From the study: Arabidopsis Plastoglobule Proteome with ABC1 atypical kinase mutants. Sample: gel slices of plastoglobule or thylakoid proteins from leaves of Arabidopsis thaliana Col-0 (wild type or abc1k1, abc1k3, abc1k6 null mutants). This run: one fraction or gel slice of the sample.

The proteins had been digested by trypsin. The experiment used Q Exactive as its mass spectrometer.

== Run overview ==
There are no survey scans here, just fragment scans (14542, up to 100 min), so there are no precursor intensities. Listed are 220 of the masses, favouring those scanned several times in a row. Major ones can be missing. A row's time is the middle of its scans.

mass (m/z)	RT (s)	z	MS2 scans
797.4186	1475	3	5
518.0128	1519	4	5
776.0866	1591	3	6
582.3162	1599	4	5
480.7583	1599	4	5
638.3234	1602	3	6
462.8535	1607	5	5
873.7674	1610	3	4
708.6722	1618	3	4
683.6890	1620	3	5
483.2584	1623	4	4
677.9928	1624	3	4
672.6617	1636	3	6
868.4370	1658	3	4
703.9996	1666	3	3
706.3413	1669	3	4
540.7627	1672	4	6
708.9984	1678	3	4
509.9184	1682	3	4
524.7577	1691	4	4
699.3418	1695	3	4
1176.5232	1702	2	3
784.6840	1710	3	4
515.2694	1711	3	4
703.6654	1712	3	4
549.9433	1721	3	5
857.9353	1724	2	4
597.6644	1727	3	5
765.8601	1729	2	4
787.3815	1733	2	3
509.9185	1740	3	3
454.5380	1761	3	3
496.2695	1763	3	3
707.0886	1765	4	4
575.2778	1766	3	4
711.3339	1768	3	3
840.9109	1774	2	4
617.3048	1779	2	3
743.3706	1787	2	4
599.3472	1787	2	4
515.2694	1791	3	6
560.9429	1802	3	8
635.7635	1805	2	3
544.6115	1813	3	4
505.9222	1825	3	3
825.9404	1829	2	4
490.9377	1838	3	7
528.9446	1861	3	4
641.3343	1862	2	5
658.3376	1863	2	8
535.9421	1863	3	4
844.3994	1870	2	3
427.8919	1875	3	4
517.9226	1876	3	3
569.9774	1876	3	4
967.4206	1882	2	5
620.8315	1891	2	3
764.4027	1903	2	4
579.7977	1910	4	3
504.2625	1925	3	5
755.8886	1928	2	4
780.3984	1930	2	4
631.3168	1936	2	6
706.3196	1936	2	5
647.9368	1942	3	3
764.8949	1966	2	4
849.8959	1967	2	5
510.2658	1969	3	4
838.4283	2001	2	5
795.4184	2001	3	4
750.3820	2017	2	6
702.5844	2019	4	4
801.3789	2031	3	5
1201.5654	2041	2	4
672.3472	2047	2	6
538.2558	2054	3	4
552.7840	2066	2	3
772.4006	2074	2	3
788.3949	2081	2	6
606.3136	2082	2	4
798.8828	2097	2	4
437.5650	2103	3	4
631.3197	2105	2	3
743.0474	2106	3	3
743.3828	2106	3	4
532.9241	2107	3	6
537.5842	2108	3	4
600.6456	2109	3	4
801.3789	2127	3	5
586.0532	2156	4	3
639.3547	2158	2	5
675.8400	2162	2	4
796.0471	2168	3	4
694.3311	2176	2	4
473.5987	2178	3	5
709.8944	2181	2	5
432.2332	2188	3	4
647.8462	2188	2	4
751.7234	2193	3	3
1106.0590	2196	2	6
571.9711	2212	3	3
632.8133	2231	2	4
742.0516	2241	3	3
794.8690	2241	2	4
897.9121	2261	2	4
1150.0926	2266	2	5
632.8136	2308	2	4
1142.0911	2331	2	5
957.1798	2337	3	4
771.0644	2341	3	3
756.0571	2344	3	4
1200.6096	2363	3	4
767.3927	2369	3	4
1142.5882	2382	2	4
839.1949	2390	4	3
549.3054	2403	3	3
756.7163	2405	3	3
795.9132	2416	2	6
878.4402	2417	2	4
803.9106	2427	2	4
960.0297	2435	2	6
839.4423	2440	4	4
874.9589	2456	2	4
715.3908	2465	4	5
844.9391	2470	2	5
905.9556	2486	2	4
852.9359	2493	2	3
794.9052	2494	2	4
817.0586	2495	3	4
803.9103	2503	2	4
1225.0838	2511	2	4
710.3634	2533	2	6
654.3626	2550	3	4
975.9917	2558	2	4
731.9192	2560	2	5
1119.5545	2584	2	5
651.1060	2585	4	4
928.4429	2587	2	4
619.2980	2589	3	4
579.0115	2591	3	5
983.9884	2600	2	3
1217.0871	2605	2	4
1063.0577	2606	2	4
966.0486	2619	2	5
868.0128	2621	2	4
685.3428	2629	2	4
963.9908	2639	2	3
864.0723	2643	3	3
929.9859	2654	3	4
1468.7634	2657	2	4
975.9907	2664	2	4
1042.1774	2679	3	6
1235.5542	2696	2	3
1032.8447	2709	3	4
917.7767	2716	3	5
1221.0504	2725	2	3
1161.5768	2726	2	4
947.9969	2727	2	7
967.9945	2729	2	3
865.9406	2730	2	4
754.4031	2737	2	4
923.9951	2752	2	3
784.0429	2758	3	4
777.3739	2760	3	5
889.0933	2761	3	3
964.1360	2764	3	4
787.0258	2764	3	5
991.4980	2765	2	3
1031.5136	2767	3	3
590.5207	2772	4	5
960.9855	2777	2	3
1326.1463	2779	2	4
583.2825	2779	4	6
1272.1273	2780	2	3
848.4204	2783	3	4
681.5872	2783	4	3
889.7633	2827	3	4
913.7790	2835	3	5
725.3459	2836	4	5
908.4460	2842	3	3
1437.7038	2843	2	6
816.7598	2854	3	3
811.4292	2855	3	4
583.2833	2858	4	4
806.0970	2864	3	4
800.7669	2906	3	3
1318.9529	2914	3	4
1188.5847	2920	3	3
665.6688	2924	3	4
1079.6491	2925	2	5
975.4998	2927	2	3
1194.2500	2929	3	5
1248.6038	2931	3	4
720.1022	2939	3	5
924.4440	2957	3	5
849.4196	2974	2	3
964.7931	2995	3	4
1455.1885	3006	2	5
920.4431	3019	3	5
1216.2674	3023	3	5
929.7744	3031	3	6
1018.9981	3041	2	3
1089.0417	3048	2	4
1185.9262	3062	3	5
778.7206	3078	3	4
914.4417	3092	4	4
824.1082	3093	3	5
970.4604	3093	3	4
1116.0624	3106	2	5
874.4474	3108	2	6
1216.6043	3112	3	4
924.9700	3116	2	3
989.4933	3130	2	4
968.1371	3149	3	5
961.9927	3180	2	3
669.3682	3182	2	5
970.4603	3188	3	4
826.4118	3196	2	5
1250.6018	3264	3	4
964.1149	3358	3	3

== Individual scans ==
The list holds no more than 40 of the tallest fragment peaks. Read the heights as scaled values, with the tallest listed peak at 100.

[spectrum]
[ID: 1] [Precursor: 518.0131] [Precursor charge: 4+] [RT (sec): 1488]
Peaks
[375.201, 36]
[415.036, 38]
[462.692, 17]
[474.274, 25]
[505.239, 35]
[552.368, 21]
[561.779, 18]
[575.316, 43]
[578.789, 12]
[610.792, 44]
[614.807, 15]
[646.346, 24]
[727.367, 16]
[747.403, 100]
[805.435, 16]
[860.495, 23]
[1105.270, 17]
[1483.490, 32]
Proposed sequence: TADGDEGGKHQLITATVNGGK, 90%
Annotated peaks:
375.201 → y4
474.274 → y5
575.316 → y6
646.346 → y7
747.403 → y8
860.495 → y9
805.435 → y16^2

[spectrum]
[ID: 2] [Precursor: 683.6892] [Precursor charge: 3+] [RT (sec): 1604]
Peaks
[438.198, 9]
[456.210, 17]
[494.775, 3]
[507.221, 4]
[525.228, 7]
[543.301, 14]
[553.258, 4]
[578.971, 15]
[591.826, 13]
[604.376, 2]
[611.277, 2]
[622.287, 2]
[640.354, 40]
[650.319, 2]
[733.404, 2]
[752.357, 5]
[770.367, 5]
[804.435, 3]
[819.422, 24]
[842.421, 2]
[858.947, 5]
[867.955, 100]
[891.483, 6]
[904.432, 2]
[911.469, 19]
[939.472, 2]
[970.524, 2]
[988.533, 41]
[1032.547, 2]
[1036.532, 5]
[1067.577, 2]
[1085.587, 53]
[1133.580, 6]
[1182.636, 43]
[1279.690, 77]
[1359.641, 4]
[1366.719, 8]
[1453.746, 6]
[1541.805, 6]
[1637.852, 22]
Proposed sequence: NISPPSSSPPPPSAEEVTKK, 99%
Annotated peaks:
604.376 → y5
733.404 → y6
804.435 → y7
891.483 → y8
988.533 → y9
494.775 → y9^2
1085.587 → y10
543.301 → y10^2
1182.636 → y11
591.826 → y11^2
1279.690 → y12
640.354 → y12^2
1366.719 → y13
1453.746 → y14
1637.852 → y16
819.422 → y16^2
867.955 → y17^2
578.971 → y17^3
911.469 → y18^2
770.367 → b8
970.524 → y9-18
1067.577 → y10-18
858.947 → y17-18^2
752.357 → b8-18
456.210 → internal PPSSS

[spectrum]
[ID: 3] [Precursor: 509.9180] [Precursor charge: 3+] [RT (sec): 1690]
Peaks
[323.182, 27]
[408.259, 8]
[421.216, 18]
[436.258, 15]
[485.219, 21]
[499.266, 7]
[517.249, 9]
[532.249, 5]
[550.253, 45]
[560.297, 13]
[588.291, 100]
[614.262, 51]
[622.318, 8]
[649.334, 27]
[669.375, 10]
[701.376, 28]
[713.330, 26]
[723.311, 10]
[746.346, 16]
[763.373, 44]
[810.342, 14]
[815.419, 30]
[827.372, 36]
Proposed sequence: AGHPPGAINVEM[Oxidation]YR, 90%
Annotated peaks:
485.219 → y3
614.262 → y4
713.330 → y5
827.372 → y6
517.249 → b6
588.291 → b7
701.376 → b8
815.419 → b9
649.334 → y5-64
763.373 → y6-64
810.342 → y6-17
560.297 → a7
436.258 → internal PPGAI

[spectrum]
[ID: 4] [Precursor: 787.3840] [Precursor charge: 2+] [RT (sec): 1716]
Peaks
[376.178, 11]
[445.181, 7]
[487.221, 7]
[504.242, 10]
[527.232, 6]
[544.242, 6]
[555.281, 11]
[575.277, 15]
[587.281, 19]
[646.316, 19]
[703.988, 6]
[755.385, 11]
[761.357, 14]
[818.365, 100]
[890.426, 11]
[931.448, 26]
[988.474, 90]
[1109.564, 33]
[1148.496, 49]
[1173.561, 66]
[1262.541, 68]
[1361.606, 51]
Proposed sequence: IVVNC[Carbamidomethyl]GIGDAAQNDK, 99%
Annotated peaks:
376.178 → y3
504.242 → y4
575.277 → y5
646.316 → y6
818.365 → y8
931.448 → y9
988.474 → y10
1148.496 → y11
1262.541 → y12
1361.606 → y13
487.221 → y4-17

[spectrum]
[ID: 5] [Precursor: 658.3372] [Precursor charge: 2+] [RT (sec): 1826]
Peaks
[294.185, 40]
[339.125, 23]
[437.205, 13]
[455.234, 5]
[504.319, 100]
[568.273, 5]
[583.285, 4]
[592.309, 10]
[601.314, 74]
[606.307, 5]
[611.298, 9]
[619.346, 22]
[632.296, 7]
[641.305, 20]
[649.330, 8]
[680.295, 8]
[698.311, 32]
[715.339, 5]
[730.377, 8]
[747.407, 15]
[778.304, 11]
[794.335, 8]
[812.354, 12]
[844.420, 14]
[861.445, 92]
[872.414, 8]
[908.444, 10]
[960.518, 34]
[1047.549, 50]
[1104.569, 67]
Proposed sequence: NPGSVNQDPIFK, 99%
Annotated peaks:
294.185 → y2
504.319 → y4
619.346 → y5
747.407 → y6
861.445 → y7
960.518 → y8
1047.549 → y9
1104.569 → y10
601.314 → y11^2
812.354 → b8
730.377 → y6-17
844.420 → y7-17
592.309 → y11-18^2
680.295 → b7-17
794.335 → b8-18
649.330 → precursor-18^2
583.285 → internal PGSVNQ

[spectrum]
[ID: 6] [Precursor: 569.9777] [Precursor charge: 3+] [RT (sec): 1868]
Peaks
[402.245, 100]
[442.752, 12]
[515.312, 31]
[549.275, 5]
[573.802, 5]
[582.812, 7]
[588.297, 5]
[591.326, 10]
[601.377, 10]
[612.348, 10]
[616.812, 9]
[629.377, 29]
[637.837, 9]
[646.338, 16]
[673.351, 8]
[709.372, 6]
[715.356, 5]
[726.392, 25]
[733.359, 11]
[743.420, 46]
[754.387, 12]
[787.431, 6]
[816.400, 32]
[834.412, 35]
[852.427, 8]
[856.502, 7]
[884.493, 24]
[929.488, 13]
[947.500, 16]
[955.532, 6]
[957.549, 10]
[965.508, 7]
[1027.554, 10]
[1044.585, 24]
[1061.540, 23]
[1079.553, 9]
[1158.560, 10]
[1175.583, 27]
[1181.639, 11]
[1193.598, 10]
Proposed sequence: EGVIQHSTINNLGIGR, 99%
Annotated peaks:
402.245 → y4
629.377 → y6
743.420 → y7
856.502 → y8
957.549 → y9
1044.585 → y10
1181.639 → y11
591.326 → y11^2
852.427 → b8
965.508 → b9
1079.553 → b10
1193.598 → b11
612.348 → y6-17
726.392 → y7-17
1027.554 → y10-17
582.812 → y11-17^2
646.338 → b6-18
834.412 → b8-18
947.500 → b9-18
1061.540 → b10-18
1175.583 → b11-18
588.297 → b11-18^2
673.351 → b13-18^2

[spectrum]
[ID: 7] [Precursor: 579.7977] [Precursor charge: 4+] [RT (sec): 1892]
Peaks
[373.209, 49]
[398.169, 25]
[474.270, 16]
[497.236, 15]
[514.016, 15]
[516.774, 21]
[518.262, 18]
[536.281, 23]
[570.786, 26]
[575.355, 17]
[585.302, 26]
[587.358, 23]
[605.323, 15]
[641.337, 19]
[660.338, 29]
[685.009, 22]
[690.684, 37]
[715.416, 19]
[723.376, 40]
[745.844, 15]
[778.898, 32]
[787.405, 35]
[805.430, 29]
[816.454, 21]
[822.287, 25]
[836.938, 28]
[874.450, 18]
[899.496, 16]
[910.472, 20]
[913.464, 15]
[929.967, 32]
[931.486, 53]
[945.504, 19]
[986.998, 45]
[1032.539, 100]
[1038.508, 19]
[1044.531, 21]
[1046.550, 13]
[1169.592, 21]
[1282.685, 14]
Proposed sequence: VFPNGEVQYLHPKDGVYPEK, 99%
Annotated peaks:
373.209 → y3
536.281 → y4
1032.539 → y9
516.774 → y9^2
1169.592 → y10
585.302 → y10^2
1282.685 → y11
723.376 → y12^2
787.405 → y13^2
836.938 → y14^2
929.967 → y16^2
986.998 → y17^2
690.684 → y18^3
518.262 → y4-18
778.898 → y13-17^2
398.169 → internal PNGE
497.236 → internal PNGEV
660.338 → internal PKDGVY

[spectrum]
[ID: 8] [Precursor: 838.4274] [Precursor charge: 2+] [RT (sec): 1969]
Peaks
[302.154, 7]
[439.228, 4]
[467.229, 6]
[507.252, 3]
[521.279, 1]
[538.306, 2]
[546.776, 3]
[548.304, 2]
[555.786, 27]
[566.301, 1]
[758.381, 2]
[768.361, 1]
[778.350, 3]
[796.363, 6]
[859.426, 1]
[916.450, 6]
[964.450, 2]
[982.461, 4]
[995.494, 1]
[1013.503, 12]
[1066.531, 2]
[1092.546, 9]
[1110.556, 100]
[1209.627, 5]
Proposed sequence: ATFFVPPGTGGGGGGTPAK, 90%
Annotated peaks:
758.381 → y10
859.426 → y11
916.450 → y12
1013.503 → y13
507.252 → y13^2
1110.556 → y14
555.786 → y14^2
1209.627 → y15
467.229 → b4
566.301 → b5
995.494 → y13-18
1092.546 → y14-18
546.776 → y14-18^2
302.154 → b3-18
538.306 → a5

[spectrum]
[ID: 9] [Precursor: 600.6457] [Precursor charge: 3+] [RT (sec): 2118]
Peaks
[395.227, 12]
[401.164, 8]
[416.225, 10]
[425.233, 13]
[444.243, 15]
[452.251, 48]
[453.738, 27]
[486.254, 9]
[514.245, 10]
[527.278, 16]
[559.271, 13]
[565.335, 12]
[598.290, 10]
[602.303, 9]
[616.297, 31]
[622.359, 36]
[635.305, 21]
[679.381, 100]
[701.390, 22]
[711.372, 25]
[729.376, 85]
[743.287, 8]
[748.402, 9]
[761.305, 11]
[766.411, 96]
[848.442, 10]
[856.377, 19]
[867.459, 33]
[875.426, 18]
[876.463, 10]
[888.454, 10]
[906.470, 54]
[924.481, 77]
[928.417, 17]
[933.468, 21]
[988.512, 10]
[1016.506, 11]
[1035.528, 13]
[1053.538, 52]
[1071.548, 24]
Proposed sequence: SKVEDGIFGTSGGIGFTK, 99%
Annotated peaks:
395.227 → y3
452.251 → y4
565.335 → y5
622.359 → y6
679.381 → y7
766.411 → y8
867.459 → y9
924.481 → y10
1071.548 → y11
444.243 → b4
559.271 → b5
616.297 → b6
729.376 → b7
933.468 → b9
748.402 → y8-18
425.233 → y9-18^2
906.470 → y10-18
453.738 → y10-18^2
1053.538 → y11-18
527.278 → y11-18^2
848.442 → y17-17^2
598.290 → b6-18
711.372 → b7-18
1016.506 → b10-18
401.164 → internal VEDG

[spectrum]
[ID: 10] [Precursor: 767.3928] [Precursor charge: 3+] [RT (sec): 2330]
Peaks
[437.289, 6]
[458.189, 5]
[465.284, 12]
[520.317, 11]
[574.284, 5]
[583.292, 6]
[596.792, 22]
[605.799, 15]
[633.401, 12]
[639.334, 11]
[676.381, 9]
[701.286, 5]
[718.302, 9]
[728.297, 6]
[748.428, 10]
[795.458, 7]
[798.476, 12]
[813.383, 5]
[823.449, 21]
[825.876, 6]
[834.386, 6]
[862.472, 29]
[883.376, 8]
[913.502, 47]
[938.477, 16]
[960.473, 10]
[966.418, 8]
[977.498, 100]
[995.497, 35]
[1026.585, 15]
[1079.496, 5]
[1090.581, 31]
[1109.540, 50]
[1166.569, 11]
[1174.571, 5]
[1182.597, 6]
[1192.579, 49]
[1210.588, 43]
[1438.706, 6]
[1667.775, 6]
Proposed sequence: IITHPNFN[Deamidated]GNTLDNDIM[Oxidation]LIK, 99%
Annotated peaks:
520.317 → y4
633.401 → y5
748.428 → y6
862.472 → y7
977.498 → y8
1090.581 → y9
465.284 → b4
676.381 → b6
823.449 → b7
938.477 → b8
995.497 → b9
1109.540 → b10
1210.588 → b11
605.799 → b11^2
1438.706 → b13
1667.775 → b15
834.386 → b15^2
798.476 → y7-64
913.502 → y8-64
960.473 → y8-17
1026.585 → y9-64
1192.579 → b11-18
596.792 → b11-18^2
825.876 → b15-17^2
437.289 → a4
795.458 → a7
1182.597 → a11
458.189 → internal LDND

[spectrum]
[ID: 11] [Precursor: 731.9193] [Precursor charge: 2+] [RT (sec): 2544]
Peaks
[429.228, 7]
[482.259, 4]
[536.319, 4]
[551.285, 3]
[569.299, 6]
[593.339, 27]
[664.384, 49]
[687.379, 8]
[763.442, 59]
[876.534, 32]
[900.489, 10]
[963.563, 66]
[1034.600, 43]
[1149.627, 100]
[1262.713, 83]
Proposed sequence: TVIDASLVAGFTIR, 99%
Annotated peaks:
536.319 → y4
593.339 → y5
664.384 → y6
763.442 → y7
876.534 → y8
963.563 → y9
1034.600 → y10
1149.627 → y11
1262.713 → y12
429.228 → b4
482.259 → b5-18
569.299 → b6-18

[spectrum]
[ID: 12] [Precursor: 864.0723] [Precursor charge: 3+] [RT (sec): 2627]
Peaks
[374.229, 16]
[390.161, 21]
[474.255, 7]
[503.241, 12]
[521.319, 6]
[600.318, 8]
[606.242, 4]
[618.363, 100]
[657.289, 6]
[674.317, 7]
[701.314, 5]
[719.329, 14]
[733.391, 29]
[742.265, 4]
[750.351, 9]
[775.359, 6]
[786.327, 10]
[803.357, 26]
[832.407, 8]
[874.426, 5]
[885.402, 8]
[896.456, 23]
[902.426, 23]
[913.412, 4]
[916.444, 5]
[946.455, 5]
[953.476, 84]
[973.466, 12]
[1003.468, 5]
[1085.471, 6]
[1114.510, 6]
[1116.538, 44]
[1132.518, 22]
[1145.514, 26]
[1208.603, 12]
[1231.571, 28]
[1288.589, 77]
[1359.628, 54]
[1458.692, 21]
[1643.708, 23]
Proposed sequence: SEIPEYLNGEVAGDYGYDPFGLGK, 99%
Annotated peaks:
618.363 → y6
733.391 → y7
896.456 → y8
953.476 → y9
1116.538 → y10
1288.589 → y12
1458.692 → y14
719.329 → b6
832.407 → b7
946.455 → b8
1003.468 → b9
1132.518 → b10
701.314 → b6-18
1114.510 → b10-18
674.317 → internal PEYLNG

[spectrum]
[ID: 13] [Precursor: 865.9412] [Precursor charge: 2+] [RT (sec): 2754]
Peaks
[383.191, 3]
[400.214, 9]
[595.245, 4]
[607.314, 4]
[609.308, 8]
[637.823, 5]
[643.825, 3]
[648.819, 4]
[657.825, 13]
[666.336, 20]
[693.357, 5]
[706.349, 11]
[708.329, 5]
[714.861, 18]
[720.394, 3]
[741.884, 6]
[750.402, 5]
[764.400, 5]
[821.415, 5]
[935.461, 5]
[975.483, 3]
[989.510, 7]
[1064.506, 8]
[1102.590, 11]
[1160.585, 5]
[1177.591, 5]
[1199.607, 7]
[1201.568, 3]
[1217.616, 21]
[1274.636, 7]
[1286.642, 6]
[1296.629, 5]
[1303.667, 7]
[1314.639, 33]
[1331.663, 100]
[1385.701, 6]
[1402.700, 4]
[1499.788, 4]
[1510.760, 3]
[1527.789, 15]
Proposed sequence: GPLENLLDHLDNPVAN, 90%
Annotated peaks:
400.214 → y4
989.510 → b9
1102.590 → b10
1217.616 → b11
609.308 → b11^2
1331.663 → b12
666.336 → b12^2
714.861 → b13^2
1527.789 → b14
764.400 → b14^2
383.191 → y4-17
607.314 → b6-17
720.394 → b7-17
1199.607 → b11-18
1314.639 → b12-17
657.825 → b12-17^2
706.349 → b13-17^2
1510.760 → b14-17
1303.667 → a12
1499.788 → a14

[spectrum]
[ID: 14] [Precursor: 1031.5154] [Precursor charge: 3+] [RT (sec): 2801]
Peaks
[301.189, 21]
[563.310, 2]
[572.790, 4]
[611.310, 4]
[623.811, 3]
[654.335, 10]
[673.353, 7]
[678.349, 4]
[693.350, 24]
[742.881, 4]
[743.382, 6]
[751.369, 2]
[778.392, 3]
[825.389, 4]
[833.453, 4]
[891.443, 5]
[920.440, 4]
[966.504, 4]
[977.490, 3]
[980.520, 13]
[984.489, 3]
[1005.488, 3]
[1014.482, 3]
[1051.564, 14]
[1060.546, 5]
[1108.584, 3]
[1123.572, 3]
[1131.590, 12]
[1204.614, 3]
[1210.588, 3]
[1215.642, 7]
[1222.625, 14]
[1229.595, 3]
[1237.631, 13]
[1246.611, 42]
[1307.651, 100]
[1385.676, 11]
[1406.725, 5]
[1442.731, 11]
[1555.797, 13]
Proposed sequence: GPSPPVGFQVAANYVAMVPSGQIFDSSLEK, 90%
Annotated peaks:
563.310 → y5
825.389 → y7
1123.572 → y10
1210.588 → y11
1307.651 → y12
654.335 → y12^2
1406.725 → y13
966.504 → b10
1108.584 → b12
1222.625 → b13
1385.676 → b14
1555.797 → b16
984.489 → y18-17^2
1204.614 → b13-18

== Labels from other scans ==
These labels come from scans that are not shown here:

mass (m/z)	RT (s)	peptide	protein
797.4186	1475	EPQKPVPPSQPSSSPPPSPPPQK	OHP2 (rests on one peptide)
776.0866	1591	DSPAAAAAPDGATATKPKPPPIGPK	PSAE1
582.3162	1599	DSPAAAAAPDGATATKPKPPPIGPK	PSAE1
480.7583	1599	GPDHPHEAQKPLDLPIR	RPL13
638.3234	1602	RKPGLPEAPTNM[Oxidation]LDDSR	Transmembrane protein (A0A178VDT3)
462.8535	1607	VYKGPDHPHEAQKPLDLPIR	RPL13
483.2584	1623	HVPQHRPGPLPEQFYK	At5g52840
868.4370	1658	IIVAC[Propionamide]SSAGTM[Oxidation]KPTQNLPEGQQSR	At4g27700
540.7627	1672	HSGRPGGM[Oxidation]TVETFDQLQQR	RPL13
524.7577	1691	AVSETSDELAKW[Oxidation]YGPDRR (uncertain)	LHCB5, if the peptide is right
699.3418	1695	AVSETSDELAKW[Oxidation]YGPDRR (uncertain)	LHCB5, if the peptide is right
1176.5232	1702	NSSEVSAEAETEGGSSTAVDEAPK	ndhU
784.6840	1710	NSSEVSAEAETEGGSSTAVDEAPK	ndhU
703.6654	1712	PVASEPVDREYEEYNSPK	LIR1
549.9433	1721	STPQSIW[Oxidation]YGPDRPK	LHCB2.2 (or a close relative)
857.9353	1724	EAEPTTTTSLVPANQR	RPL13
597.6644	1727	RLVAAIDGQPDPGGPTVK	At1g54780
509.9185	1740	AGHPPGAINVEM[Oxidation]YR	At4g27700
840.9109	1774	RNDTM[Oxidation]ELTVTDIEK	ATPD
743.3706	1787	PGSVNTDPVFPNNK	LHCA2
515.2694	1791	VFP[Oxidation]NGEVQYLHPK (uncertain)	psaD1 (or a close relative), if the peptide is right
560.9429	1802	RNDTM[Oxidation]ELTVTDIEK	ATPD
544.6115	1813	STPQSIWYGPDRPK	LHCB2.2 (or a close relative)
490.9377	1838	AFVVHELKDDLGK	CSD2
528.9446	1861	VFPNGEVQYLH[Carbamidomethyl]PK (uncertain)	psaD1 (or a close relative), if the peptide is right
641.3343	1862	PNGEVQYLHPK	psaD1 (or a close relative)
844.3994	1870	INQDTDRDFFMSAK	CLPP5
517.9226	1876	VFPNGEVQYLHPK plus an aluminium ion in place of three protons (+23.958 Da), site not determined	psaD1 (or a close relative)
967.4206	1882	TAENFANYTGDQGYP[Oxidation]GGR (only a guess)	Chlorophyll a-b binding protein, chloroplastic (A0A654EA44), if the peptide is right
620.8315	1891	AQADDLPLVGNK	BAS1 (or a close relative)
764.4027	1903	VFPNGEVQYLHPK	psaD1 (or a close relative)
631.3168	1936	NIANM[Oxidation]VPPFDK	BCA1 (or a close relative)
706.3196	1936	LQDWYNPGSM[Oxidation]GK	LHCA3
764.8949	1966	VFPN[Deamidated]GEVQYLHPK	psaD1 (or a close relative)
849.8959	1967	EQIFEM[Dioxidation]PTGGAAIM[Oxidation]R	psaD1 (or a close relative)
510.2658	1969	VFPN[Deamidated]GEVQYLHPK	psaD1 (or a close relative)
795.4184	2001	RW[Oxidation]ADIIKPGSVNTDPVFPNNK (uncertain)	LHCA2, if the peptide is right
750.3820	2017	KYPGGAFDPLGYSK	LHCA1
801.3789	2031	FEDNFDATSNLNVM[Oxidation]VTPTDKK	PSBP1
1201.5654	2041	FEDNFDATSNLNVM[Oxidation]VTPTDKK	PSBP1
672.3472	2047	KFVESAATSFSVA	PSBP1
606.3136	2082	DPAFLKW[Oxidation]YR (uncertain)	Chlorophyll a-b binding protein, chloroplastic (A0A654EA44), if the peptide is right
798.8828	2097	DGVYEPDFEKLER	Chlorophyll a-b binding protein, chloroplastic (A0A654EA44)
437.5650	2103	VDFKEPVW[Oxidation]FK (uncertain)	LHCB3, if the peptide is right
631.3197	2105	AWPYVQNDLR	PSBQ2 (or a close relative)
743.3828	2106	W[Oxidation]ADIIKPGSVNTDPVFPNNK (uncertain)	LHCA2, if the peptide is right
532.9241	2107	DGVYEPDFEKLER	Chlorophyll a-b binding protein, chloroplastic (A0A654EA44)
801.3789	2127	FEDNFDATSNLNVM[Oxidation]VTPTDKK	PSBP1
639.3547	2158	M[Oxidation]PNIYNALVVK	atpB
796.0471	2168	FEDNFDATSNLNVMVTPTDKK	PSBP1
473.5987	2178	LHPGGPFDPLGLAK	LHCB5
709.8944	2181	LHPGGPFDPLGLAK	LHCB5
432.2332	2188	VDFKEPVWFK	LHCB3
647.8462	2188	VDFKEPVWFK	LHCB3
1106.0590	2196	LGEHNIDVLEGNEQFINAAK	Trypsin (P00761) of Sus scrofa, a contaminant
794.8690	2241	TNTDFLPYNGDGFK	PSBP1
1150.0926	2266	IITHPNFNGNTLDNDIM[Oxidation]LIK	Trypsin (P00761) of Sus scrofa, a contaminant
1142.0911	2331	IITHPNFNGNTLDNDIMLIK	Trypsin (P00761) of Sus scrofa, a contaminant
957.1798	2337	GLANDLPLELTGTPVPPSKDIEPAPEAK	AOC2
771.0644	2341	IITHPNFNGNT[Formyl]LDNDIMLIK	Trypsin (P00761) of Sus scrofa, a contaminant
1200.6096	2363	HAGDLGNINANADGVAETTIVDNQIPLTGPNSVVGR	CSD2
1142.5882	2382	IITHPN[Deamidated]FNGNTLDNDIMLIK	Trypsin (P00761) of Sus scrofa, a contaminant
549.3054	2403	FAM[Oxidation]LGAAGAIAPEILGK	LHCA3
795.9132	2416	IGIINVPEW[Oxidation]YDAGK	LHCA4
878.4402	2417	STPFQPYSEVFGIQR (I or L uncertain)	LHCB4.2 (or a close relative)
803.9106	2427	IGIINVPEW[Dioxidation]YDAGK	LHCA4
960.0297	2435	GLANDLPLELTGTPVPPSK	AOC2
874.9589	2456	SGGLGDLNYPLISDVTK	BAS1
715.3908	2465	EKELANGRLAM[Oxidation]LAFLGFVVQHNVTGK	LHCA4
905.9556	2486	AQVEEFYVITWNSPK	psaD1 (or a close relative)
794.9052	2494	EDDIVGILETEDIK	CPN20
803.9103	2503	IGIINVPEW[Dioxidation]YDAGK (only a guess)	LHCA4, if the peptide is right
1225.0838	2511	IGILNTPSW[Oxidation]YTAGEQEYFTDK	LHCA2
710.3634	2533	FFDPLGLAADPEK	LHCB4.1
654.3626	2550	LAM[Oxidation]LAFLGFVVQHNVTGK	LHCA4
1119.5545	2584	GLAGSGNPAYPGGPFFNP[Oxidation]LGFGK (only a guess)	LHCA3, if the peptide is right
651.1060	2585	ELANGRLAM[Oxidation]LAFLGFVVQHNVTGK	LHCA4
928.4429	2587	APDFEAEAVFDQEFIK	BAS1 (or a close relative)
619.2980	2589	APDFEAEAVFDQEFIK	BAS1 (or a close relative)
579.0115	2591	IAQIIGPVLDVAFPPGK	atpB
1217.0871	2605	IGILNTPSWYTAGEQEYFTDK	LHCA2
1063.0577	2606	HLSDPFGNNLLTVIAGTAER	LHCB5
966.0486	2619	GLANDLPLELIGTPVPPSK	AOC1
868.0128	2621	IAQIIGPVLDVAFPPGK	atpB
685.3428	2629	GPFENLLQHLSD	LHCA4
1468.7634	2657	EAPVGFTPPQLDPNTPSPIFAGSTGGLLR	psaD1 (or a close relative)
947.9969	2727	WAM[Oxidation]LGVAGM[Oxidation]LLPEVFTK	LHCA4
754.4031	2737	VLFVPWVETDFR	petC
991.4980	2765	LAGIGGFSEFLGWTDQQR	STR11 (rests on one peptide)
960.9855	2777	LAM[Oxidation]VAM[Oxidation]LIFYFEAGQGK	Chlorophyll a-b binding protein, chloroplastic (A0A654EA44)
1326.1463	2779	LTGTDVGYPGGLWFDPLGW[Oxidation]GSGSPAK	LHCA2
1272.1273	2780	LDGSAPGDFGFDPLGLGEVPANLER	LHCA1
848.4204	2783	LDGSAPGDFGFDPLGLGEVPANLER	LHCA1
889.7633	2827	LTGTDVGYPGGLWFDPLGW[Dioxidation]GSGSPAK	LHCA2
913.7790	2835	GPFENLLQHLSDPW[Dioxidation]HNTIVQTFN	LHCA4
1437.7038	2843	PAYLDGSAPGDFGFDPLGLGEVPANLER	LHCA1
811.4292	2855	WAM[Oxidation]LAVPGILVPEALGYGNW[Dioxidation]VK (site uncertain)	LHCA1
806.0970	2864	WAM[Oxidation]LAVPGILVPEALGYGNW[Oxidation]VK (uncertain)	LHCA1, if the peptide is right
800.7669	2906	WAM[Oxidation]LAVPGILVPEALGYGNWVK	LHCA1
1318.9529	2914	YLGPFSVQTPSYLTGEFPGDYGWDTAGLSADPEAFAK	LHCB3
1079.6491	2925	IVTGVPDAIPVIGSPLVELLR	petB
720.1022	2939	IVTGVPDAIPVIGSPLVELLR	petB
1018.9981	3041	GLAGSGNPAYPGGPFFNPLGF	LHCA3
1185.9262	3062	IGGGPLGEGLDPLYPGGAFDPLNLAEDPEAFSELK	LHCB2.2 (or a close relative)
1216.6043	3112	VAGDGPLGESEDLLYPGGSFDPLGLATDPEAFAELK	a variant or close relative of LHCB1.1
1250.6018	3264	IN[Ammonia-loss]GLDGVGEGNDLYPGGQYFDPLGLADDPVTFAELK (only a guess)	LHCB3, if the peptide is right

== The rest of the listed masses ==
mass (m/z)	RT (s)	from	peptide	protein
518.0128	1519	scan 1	TADGDEGGKHQLITATVNGGK	PSBP1 (or a close relative)
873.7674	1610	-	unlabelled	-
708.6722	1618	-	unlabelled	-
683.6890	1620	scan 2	NISPPSSSPPPPSAEEVTKK	hypothetical protein (A0A7G2EE86)
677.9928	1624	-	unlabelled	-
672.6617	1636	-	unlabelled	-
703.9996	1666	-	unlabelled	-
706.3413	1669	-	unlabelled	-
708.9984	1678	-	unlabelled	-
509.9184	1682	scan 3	AGHPPGAINVEM[Oxidation]YR	At4g27700
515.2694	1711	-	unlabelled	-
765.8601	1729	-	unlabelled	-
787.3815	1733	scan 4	IVVNC[Carbamidomethyl]GIGDAAQNDK	RPL5
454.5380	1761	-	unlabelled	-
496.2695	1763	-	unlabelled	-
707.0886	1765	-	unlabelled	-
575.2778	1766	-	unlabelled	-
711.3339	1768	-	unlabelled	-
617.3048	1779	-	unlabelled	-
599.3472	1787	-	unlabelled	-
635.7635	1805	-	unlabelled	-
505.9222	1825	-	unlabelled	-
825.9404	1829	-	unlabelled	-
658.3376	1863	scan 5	NPGSVNQDPIFK	LHCA4
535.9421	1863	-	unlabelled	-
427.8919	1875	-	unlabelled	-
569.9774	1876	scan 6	EGVIQHSTINNLGIGR	BAS1 (or a close relative)
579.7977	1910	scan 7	VFPNGEVQYLHPKDGVYPEK	psaD1 (or a close relative)
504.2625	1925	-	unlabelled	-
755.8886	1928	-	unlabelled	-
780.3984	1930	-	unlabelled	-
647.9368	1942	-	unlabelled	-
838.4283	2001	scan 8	ATFFVPPGTGGGGGGTPAK	petC
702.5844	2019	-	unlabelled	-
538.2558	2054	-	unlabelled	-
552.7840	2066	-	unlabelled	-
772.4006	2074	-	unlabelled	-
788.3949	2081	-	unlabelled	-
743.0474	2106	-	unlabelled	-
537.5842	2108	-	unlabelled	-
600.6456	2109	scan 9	SKVEDGIFGTSGGIGFTK	PSBS
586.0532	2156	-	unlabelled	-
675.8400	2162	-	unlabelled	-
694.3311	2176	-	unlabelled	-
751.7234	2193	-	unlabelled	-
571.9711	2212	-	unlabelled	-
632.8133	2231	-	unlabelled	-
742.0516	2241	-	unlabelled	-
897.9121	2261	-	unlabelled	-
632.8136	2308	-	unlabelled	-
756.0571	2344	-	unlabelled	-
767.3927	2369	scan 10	IITHPNFN[Deamidated]GNTLDNDIM[Oxidation]LIK	Trypsin (P00761) of Sus scrofa, a contaminant
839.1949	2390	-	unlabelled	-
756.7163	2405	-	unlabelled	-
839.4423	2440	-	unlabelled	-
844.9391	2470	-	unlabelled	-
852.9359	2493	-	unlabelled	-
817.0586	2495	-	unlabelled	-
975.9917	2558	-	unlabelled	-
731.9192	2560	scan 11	TVIDASLVAGFTIR	ATPD
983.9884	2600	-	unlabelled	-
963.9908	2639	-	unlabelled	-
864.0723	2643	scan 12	SEIPEYLNGEVAGDYGYDPFGLGK	LHCB5
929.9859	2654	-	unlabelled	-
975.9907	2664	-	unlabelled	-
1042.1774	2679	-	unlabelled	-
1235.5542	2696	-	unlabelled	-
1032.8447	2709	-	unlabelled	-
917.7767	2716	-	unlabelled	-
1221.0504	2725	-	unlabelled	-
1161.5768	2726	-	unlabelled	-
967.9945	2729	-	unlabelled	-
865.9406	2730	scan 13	GPLENLLDHLDNPVAN	LHCB3
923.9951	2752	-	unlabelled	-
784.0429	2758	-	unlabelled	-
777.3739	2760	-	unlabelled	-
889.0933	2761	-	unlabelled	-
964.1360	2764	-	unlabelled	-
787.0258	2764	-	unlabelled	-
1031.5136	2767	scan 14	GPSPPVGFQVAANYVAMVPSGQIFDSSLEK	FKBP16-3
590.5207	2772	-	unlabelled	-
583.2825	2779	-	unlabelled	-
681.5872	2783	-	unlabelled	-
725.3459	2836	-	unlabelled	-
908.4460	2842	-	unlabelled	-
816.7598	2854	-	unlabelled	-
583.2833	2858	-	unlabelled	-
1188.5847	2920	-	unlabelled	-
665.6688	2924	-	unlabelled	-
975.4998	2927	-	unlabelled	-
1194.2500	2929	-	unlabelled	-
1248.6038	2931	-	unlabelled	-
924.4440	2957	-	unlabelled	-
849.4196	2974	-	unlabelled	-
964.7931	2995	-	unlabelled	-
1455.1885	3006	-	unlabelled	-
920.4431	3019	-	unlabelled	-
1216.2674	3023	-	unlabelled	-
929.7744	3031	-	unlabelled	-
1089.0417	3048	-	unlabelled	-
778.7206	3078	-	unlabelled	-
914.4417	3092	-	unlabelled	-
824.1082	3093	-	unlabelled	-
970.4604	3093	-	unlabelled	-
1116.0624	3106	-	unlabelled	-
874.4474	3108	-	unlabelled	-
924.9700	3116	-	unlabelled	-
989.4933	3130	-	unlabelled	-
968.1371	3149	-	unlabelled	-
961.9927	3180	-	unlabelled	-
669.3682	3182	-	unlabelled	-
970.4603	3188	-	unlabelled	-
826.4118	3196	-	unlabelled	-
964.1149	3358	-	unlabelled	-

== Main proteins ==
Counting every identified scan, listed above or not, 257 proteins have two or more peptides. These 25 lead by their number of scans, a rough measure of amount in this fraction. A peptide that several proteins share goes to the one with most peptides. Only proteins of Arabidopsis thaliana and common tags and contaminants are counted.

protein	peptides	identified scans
Trypsin (P00761, Sus scrofa), a common contaminant	21	349
Chlorophyll a-b binding protein 4, chloroplastic (LHCA4, P27521)	56	331
Photosystem I reaction center subunit II-1, chloroplastic (psaD1, Q9S7H1) (or a close relative)	22	180
Photosystem I chlorophyll a/b-binding protein 3-1, chloroplastic (LHCA3, Q9SY97)	23	168
ATP synthase subunit delta, chloroplastic (ATPD, Q9SSS9)	31	167
Photosystem II 22 kDa protein, chloroplastic (PSBS, Q9XF91)	16	147
Chlorophyll a-b binding protein CP26, chloroplastic (LHCB5, Q9XF89)	22	146
Chlorophyll a-b binding protein 6, chloroplastic (LHCA1, Q01667)	28	140
Chlorophyll a-b binding protein, chloroplastic (AN1_LOCUS1714, A0A654EA44)	22	128
Photosystem I chlorophyll a/b-binding protein 2, chloroplastic (LHCA2, Q9SYW8)	23	98
Oxygen-evolving enhancer protein 2-1, chloroplastic (PSBP1, Q42029)	16	79
Chlorophyll a-b binding protein 3, chloroplastic (LHCB3, Q9S7M0)	21	73
Chlorophyll a-b binding protein 2, chloroplastic (LHCB1.1, P0CJ48) (or a close relative)	30	69
2-Cys peroxiredoxin BAS1, chloroplastic (BAS1, Q96291)	17	59
Large ribosomal subunit protein uL13c (RPL13, Q9SYL9)	11	48
UPF0603 protein At1g54780, chloroplastic (At1g54780, Q9ZVL6)	17	42
Cytochrome b6-f complex iron-sulfur subunit, chloroplastic (petC, Q9ZR03)	13	42
Beta carbonic anhydrase 1, chloroplastic (BCA1, P27140)	12	42
ATP synthase subunit beta, chloroplastic (atpB, P19366)	16	38
Chlorophyll a-b binding protein 2.2, chloroplastic (LHCB2.2, Q9S7J7) (or a close relative)	11	36
Cytochrome b6 (petB, P56773)	6	36
Chlorophyll a-b binding protein CP29.2, chloroplastic (LHCB4.2, Q9XF88)	11	27
Allene oxide cyclase 2, chloroplastic (AOC2, Q9LS02)	8	27
Rhodanese-like domain-containing protein 14, chloroplastic (At4g27700, Q94A65)	8	26
Large ribosomal subunit protein uL10c (RPL10, Q9FY50)	10	24